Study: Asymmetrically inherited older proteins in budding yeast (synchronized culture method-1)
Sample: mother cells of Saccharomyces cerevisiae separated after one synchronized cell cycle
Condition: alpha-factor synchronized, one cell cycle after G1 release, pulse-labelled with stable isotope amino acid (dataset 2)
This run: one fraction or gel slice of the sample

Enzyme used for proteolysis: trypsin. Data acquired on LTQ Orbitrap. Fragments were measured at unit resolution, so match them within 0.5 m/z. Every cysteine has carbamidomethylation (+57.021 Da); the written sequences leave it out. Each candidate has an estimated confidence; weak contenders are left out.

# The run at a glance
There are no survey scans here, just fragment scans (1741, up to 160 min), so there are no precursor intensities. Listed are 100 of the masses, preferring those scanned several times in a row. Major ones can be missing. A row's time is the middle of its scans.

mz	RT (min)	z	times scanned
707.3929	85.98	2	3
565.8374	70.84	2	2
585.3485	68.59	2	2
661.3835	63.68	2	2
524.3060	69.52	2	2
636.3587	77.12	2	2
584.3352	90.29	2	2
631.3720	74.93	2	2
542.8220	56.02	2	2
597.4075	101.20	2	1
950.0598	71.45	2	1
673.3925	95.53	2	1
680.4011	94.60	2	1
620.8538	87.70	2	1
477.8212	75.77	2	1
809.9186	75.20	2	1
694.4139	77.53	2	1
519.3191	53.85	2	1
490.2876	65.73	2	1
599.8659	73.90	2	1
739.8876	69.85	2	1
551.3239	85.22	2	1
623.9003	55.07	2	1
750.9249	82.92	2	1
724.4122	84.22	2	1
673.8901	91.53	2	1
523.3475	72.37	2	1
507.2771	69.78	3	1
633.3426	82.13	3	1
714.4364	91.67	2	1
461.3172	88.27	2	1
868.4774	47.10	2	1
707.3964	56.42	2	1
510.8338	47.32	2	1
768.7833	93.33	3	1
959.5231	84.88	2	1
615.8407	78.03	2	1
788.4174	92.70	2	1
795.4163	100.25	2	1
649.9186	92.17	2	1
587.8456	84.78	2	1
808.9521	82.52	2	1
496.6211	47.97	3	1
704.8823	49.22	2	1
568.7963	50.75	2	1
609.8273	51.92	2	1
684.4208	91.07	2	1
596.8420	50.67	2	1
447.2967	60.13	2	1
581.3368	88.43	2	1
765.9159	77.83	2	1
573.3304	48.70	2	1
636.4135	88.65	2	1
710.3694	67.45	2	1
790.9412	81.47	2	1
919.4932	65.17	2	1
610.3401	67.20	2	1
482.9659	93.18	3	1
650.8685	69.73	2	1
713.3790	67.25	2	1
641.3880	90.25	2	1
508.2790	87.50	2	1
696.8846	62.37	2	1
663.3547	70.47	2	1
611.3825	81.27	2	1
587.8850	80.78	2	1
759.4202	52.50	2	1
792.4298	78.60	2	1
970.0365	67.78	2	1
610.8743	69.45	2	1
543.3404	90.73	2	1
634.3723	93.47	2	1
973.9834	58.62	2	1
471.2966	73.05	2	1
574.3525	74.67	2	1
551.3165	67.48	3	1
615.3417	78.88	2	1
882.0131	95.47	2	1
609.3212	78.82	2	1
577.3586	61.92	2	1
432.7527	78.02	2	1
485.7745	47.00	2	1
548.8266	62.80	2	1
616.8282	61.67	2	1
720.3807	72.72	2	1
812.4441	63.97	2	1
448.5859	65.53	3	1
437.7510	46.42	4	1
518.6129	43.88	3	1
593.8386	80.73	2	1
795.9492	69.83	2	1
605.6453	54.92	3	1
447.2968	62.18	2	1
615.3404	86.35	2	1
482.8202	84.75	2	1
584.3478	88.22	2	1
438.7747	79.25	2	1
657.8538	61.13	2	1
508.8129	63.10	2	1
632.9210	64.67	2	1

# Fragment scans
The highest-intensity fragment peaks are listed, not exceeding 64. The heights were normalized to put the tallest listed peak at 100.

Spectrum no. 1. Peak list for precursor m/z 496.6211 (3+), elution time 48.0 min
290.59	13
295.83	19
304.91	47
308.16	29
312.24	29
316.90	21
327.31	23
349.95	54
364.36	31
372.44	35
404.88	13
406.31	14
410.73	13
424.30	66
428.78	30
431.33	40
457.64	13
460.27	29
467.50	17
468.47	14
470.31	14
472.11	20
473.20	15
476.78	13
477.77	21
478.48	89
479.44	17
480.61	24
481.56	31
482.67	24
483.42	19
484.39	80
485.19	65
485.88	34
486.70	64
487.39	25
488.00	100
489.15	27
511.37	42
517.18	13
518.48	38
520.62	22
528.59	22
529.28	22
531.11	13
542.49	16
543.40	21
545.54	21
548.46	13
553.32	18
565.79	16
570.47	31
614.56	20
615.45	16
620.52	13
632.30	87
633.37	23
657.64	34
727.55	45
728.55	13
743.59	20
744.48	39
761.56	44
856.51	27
Likeliest peptide: GIR[Label:13C(6)]PSPLENSLHR[Label:13C(6)]
Chance of being right: 98%
Peak annotations: y5 (632.30) | y8++ (486.70) | b7 (727.55) | y6 (761.56) | y3 (431.33) | y4 (518.48) | b9++ (485.88) | b7++ (364.36) | b8++ (428.78) | b8 (856.51) | y5 isotope (633.37) | b10++ (529.28) | b6 or y5-H2O (614.56) | b7 isotope (728.55)

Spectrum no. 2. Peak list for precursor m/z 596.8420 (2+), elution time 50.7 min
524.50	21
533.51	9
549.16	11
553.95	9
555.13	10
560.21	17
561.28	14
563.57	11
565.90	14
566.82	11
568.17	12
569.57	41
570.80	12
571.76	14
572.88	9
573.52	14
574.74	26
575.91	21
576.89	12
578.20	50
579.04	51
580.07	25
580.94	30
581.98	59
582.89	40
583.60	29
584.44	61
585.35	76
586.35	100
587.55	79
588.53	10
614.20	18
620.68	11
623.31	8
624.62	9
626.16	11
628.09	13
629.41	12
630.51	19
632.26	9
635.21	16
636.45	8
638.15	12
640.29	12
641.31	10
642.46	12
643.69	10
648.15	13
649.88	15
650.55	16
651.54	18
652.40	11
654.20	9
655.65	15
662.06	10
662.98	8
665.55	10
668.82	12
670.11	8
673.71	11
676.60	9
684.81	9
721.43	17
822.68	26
Likeliest peptide: ISAVTATSTTIK
Chance of being right: 90%
Peak annotations: y8 (822.68) | y7 (721.43) | y6 (650.55)

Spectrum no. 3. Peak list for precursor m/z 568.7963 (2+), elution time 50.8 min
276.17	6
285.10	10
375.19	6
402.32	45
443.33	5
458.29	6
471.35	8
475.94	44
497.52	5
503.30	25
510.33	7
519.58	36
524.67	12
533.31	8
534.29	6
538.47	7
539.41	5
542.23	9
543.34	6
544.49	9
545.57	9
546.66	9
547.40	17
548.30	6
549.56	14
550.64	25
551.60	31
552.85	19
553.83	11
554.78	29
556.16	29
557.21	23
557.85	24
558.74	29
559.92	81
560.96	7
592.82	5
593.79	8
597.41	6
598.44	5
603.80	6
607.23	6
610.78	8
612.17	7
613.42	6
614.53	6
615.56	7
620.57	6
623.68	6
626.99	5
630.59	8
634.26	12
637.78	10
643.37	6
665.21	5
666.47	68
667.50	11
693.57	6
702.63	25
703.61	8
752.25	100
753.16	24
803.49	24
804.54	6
Likeliest peptide: VSFHYQVTR
Chance of being right: 99%
Peak annotations: prec-H2O++ (559.92) | y5 (666.47) | y6++ (402.32) | y7++ (475.94) | y8++ (519.58) | y4 (503.30) | y6 (803.49) | b5 (634.26) | y5 isotope (667.50) | b4 (471.35) | y6 isotope (804.54) | y2 (276.17) | y3 (375.19)

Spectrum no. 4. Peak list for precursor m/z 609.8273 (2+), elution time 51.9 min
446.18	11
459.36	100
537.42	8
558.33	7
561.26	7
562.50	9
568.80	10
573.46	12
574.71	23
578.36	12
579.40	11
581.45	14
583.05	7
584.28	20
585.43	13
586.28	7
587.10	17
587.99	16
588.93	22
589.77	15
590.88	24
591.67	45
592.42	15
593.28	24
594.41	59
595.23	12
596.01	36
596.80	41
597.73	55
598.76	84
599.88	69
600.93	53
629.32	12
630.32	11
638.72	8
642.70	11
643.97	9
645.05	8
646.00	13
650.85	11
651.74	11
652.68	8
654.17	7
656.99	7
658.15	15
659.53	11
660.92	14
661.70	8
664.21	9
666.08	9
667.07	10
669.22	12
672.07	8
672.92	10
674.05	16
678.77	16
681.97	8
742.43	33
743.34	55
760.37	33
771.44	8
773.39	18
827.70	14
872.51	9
Likeliest peptide: GAAFVNTVPTNK
Chance of being right: 99%
Peak annotations: y4 (459.36) | b8 (760.37) | y7 (773.39) | y6 (659.53) | b5 (446.18) | y8 (872.51) | y5 (558.33)

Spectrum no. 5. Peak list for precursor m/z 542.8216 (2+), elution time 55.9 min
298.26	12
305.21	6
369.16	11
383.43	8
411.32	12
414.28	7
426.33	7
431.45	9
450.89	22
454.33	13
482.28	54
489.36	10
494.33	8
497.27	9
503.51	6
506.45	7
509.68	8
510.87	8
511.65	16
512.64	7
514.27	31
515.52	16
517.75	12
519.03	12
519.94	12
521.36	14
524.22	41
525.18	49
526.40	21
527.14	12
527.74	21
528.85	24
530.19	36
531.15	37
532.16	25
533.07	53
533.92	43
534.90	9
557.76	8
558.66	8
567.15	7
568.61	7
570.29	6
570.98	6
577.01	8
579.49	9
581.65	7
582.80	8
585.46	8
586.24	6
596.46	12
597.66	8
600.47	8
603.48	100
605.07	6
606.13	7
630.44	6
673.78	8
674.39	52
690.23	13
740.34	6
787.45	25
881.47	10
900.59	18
Likeliest peptide: AILLAGGPSTGK
Chance of being right: 99%
Peak annotations: y7 (603.48) | b5 (482.28) | y8 (674.39) | y9 (787.45) | y10++ (450.89) | y10 (900.59) | b6-H2O (521.36) | a5 (454.33) | b3 (298.26) | b4 (411.32) | b7 (596.46) | b10 (881.47) | y5 (489.36) | a4 (383.43) | y3 (305.21)

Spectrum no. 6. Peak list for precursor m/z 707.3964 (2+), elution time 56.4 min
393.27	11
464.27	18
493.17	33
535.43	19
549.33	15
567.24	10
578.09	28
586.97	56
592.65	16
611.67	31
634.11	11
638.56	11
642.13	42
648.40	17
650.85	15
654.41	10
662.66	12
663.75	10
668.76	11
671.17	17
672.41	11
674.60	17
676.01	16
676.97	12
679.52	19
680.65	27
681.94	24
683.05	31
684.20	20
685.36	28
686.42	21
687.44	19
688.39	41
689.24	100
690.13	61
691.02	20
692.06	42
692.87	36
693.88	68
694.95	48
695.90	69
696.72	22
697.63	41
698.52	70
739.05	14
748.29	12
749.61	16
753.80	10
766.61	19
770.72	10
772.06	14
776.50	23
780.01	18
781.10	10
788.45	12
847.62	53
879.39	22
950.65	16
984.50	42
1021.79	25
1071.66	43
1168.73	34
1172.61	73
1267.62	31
Likeliest peptide: IQTSHAQIAAFVK
Chance of being right: 99%
Peak annotations: y11 (1172.61) | prec-H2O++ (698.52) | y11++ (586.97) | y8 (847.62) | y10 (1071.66) | y9 (984.50) | b11 (1168.73) | y9++ (493.17) | b12 (1267.62) | b10 (1021.79) | y7 (776.50) | b8 (879.39) | b7 (766.61) | y5 (535.43) | y4 (464.27) | y6 (648.40) | b9 (950.65) | b5-H2O (549.33) | b7-H2O (748.29) | y3 (393.27) | b6 (638.56) | b5 (567.24)

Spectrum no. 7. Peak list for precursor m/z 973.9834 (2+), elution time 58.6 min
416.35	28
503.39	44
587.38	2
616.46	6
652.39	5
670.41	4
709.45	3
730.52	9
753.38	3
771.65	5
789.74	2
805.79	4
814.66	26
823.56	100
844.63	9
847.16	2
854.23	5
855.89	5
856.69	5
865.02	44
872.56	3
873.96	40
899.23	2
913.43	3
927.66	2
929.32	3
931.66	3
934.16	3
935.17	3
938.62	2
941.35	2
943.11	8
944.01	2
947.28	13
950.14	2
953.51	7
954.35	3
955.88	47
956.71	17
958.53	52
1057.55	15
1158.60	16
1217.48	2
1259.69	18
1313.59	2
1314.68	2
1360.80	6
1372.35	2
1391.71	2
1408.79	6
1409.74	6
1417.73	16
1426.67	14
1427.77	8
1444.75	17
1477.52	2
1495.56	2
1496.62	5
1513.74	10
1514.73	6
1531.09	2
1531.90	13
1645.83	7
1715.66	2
Likeliest peptide: VTTPMGTTTVNNNISPSGR
Chance of being right: 99%
Peak annotations: y16++ (823.56) | y9 (958.53) | y5 (503.39) | y17-H2O++ (865.02) | y17++ (873.96) | y4 (416.35) | y16-H2O++ (814.66) | y12 (1259.69) | b14 (1444.75) | y14 (1417.73) | y11 (1158.60) | y10 (1057.55) | b14-H2O (1426.67) | b15 (1531.90) | b15-H2O (1513.74) | y7 (730.52) | y8 (844.63) | y16 (1645.83) | y6 (616.46) | y13 (1360.80) | b7-H2O (670.41) | b9-H2O (872.56) | y14++ (709.45) | b13-H2O (1313.59) | b6 (587.38)

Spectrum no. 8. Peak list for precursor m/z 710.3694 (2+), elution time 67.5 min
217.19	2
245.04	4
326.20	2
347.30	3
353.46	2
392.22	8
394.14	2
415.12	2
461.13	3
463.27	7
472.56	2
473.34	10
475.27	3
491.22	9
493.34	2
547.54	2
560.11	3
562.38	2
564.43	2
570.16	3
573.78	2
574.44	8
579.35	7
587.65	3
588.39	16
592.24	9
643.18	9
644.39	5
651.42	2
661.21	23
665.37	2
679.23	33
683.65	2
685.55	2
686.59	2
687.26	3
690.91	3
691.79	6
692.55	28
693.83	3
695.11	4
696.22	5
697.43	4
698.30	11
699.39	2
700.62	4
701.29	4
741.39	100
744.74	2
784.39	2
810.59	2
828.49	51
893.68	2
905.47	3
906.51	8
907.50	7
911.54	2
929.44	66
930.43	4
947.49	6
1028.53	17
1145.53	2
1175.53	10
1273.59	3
Likeliest peptide: LMFVTSPGNPTGAK
Chance of being right: 99%
Peak annotations: y8 (741.39) | y10 (929.44) | y9 (828.49) | b6 (679.23) | b6-H2O (661.21) | y11 (1028.53) | y12++ (588.39) | y5 or b4-H2O (473.34) | y12 (1175.53) | b5 (592.24) | b4 (491.22) | b3 (392.22) | b5-H2O (574.44) | a4 (463.27) | b9 (947.49) | b2 (245.04) | b13 (1273.59) | a5 (564.43) | b11 (1145.53) | a2 (217.19)

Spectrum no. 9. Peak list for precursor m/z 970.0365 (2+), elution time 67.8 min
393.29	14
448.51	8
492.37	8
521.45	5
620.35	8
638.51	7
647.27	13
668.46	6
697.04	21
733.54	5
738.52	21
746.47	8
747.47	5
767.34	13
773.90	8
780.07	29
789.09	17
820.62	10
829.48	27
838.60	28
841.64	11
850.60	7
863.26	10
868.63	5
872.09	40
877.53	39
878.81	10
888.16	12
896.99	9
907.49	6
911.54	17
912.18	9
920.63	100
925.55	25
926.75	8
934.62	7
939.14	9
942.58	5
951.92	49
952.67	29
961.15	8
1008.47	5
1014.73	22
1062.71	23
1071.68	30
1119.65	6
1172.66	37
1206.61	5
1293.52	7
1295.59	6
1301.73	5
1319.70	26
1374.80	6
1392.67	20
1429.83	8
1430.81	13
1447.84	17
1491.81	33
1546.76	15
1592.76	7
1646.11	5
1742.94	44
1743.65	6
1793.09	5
Likeliest peptide: VPPVVQFTGHGSSVVTTVK
Chance of being right: 99%
Peak annotations: y18++ (920.63) | y17 (1742.94) | y17++ (872.09) | y9 (877.53) | y12 (1172.66) | b15 (1491.81) | y11 (1071.68) | y13 (1319.70) | b9 (925.55) | b10 (1062.71) | y10 (1014.73) | b14++ (697.04) | b14 (1392.67) | y14 (1447.84) | y18-H2O++ (911.54) | y15 (1546.76) | b4 (393.29) | y14-NH3 (1430.81) | b7 (767.34) | b13++ (647.27) | y8 (820.62) | b18++ (896.99) | y15++ (773.90) | b9 isotope (926.75) | b15++ (746.47) | prec-H2O++ (961.15) | b6 (620.35) | y4 (448.51) | y14-H2O (1429.83) | b5 (492.37) | b16 (1592.76) | b8-H2O (850.60) | b9-H2O (907.49) | b14-H2O (1374.80) | b11 (1119.65) | b12 (1206.61) | b18 (1793.09) | y13-H2O (1301.73) | y7 (733.54) | b8 (868.63)

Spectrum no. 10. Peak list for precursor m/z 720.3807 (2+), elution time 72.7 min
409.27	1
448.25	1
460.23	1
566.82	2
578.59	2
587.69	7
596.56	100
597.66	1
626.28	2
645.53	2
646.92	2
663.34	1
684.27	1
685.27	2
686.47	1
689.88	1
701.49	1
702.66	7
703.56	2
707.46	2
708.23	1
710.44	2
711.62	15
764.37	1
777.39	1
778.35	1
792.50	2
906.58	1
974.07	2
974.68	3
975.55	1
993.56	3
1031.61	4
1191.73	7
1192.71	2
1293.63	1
Likeliest peptide: FTPTSNFGQSIIK
Chance of being right: 99%
Peak annotations: y11++ (596.56) | prec-H2O++ (711.62) | y11 (1191.73) | y9 (993.56) | y12++ (646.92) | y6 (645.53) | y11 isotope (1192.71)

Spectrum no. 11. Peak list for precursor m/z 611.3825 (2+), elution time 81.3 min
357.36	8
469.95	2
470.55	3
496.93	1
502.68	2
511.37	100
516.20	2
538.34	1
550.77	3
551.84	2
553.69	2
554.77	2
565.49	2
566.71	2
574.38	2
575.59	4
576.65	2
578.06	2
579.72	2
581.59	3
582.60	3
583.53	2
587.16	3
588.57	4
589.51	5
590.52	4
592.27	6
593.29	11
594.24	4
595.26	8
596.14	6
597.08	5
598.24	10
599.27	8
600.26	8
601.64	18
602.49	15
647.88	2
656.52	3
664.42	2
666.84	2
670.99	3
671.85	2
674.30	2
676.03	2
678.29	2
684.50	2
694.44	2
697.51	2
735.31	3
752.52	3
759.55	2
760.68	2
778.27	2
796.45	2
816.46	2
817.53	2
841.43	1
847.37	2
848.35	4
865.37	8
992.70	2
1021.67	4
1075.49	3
Likeliest peptide: LSPQVNLLPIK
Chance of being right: 99%
Peak annotations: y9++ (511.37) | y3 (357.36) | y9 (1021.67) | b7 (752.52) | y4 (470.55) | y6 (697.51)

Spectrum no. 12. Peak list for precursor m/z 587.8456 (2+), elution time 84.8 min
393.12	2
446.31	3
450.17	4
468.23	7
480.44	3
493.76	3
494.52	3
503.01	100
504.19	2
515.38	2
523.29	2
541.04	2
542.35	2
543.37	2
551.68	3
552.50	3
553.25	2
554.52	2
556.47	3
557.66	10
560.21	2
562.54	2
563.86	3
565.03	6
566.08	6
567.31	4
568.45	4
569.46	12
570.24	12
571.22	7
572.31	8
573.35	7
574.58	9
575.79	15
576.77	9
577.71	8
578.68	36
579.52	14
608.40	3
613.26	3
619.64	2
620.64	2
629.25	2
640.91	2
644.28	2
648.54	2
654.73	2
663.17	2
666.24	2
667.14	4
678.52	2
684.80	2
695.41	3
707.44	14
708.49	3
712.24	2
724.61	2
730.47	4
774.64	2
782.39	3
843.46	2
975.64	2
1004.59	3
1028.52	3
Likeliest peptide: GLPTVVQSFVK
Chance of being right: 99%
Peak annotations: y9++ (503.01) | prec-H2O++ (578.68) | y6 (707.44) | b5 (468.23) | b5-H2O (450.17) | b10 (1028.52) | y6 isotope (708.49) | y9 (1004.59) | b7 (695.41) | y5 (608.40) | b8 (782.39)

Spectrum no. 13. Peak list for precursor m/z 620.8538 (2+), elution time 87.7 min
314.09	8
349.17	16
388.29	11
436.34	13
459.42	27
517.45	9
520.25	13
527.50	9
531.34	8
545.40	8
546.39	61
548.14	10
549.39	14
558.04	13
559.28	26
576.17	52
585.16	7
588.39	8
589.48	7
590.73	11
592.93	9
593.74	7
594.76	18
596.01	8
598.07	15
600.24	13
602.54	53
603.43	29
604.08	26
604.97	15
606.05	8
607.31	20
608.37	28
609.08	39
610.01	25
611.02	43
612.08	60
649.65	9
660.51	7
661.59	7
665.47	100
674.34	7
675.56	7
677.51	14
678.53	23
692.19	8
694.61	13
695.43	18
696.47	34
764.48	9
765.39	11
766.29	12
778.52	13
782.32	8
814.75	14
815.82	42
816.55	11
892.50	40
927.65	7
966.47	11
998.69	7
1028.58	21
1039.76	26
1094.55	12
Likeliest peptide: NSFNILSAIQK[Label:13C(6)]
Chance of being right: 30%
Peak annotations: y6 (665.47) | prec-H2O++ (612.08) | b5 (576.17) | y8 (892.50) | b5-NH3 (559.28) | y9 (1039.76) | b3 (349.17) | y7 (778.52)

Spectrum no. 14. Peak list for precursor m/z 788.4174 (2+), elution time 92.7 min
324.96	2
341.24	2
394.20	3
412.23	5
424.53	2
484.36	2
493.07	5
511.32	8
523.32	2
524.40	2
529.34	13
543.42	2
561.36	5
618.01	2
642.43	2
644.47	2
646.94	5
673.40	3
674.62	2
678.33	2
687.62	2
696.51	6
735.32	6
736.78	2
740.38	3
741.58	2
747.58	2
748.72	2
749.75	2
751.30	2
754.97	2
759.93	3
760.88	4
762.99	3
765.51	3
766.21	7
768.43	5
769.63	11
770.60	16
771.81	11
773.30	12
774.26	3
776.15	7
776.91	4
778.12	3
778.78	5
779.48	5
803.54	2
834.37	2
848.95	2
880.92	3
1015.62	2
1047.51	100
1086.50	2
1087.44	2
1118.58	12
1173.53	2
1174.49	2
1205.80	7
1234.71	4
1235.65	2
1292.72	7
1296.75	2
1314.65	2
Likeliest peptide: LAVSSAPFNQWLSR
Chance of being right: 99%
Peak annotations: y8 (1047.51) | b6 (529.34) | y9 (1118.58) | b8 (773.30) | b6-H2O (511.32) | y11 (1292.72) | y12++ (696.51) | y4 (561.36) | prec-H2O++ (779.48) | y11++ (646.94) | b8 isotope (774.26) | y8++ (524.40) | b12 (1314.65) | b12-H2O (1296.75) | b10 (1015.62)

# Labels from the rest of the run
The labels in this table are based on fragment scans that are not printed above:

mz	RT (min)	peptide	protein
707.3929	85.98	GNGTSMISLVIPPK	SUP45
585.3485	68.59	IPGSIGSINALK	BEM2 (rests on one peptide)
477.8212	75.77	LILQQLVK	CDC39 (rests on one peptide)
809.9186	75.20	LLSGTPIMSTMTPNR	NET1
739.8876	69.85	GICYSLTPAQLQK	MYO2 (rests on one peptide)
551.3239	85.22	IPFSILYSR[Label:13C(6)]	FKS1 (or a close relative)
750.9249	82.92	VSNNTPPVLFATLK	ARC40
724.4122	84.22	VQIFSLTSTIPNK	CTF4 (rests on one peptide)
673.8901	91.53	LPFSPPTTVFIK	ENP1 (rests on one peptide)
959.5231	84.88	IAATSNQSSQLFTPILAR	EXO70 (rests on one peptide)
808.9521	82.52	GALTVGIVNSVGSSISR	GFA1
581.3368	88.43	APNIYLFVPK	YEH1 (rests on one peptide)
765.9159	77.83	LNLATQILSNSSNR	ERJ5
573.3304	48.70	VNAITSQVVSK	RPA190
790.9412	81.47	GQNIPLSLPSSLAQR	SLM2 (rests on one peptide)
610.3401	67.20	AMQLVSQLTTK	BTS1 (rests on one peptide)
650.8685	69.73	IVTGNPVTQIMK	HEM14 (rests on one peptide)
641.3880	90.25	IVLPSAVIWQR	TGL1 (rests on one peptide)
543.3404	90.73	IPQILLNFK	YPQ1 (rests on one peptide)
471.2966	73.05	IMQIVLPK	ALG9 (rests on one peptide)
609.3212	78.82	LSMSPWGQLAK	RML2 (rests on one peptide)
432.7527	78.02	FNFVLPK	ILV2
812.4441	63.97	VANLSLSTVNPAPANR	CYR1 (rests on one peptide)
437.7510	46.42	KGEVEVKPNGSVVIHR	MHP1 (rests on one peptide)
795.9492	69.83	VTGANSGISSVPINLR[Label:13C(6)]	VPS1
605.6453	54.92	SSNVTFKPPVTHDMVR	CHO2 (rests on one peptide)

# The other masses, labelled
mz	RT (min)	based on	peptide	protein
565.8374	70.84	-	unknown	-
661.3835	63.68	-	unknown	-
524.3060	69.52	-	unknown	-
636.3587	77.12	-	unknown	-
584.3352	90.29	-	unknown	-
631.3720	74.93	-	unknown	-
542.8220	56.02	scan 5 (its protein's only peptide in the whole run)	AILLAGGPSTGK	RVB1 (rests on one peptide)
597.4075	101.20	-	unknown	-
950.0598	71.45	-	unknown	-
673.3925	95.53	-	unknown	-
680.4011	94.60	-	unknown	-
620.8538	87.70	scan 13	NSFNILSAIQK[Label:13C(6)] (only a guess)	DBP5, if the peptide is right
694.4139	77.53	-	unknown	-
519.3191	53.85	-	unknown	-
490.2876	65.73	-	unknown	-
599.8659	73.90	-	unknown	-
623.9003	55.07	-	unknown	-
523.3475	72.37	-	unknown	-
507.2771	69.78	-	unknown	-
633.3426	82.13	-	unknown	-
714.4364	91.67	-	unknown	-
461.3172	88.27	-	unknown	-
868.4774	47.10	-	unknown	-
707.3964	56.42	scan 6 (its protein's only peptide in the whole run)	IQTSHAQIAAFVK	PEX11 (rests on one peptide)
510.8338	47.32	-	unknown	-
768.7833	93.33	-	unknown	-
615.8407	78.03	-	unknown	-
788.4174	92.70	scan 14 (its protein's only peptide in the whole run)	LAVSSAPFNQWLSR	MRPL13 (rests on one peptide)
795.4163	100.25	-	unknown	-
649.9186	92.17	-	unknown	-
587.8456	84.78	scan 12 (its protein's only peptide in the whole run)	GLPTVVQSFVK	MSN5 (rests on one peptide)
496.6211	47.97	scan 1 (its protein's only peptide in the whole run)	GIR[Label:13C(6)]PSPLENSLHR[Label:13C(6)]	SHO1 (rests on one peptide)
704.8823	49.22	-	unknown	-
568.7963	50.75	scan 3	VSFHYQVTR	GLY1
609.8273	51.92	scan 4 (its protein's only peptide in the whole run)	GAAFVNTVPTNK	MRPL3 (rests on one peptide)
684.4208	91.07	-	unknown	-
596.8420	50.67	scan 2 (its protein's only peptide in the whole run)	ISAVTATSTTIK	MSS4 (rests on one peptide)
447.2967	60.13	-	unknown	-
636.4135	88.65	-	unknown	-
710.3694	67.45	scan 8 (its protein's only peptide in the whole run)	LMFVTSPGNPTGAK	HIS5 (rests on one peptide)
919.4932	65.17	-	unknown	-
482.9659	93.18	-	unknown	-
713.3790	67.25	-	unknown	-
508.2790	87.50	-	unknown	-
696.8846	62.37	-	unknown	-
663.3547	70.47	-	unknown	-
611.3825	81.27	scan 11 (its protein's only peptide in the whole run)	LSPQVNLLPIK	ORC4 (rests on one peptide)
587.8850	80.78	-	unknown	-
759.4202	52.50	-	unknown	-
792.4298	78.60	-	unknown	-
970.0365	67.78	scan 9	VPPVVQFTGHGSSVVTTVK	AIP1
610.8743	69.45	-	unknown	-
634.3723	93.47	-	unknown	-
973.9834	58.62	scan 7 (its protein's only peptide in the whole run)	VTTPMGTTTVNNNISPSGR	SIN3 (rests on one peptide)
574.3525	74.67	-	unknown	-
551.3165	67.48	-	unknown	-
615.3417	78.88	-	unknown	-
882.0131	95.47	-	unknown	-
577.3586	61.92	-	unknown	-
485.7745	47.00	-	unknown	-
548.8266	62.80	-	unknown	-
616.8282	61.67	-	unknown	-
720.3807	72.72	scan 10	FTPTSNFGQSIIK	EDE1
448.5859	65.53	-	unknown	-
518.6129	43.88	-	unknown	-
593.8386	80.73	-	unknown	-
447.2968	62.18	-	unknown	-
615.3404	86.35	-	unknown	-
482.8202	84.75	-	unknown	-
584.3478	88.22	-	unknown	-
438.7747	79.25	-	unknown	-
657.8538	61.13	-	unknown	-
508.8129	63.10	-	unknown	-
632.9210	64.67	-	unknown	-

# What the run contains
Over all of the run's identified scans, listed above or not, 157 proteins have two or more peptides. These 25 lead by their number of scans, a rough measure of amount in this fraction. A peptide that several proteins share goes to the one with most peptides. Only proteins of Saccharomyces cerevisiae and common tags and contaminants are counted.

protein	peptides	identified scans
Glyceraldehyde-3-phosphate dehydrogenase 3 (TDH3, P00359) (or a close relative)	2	49
Large ribosomal subunit protein uL15 (RPL28, P02406)	2	16
Fatty acid synthase subunit beta (FAS1, P07149)	7	11
Enolase 2 (ENO2, P00925)	2	11
Acetyl-CoA carboxylase (ACC1, Q00955)	8	10
Large ribosomal subunit protein uL4A (RPL4A, P10664)	3	10
Large ribosomal subunit protein eL19A (RPL19A, P0CX82)	2	9
Fatty acid synthase subunit alpha (FAS2, P19097)	6	8
Small ribosomal subunit protein eS17B (RPS17B, P14127) (or a close relative)	3	8
Putative proline--tRNA ligase YHR020W (YHR020W, P38708)	5	7
Cell division control protein 48 (CDC48, P25694)	5	7
Large ribosomal subunit protein uL11A (RPL12A, P0CX53)	3	7
Small ribosomal subunit protein uS15 (RPS13, P05756)	3	6
Glycerol-3-phosphate dehydrogenase [NAD(+)] 1 (GPD1, Q00055)	2	6
Multifunctional protein URA2 (URA2, P07259)	5	5
Keratin, type II cytoskeletal 1 (KRT1, P04264, Homo sapiens), a common contaminant	5	5
Midasin (MDN1, Q12019)	4	5
Small ribosomal subunit protein uS17A (RPS11A, P0CX47)	3	5
Transposon Ty1-GR1 Gag-Pol polyprotein (TY1B-GR1, Q12141) (or a close relative)	3	5
Mitochondrial phosphate carrier protein (MIR1, P23641)	3	5
Mannose-1-phosphate guanyltransferase (PSA1, P41940)	3	5
Uncharacterized protein YMR315W (YMR315W, Q04869)	2	5
Import motor subunit, mitochondrial (SSC1, P0CS90)	2	5
Magnesium-activated aldehyde dehydrogenase, cytosolic (ALD6, P54115)	2	5
Pentafunctional AROM polypeptide (ARO1, P08566)	4	4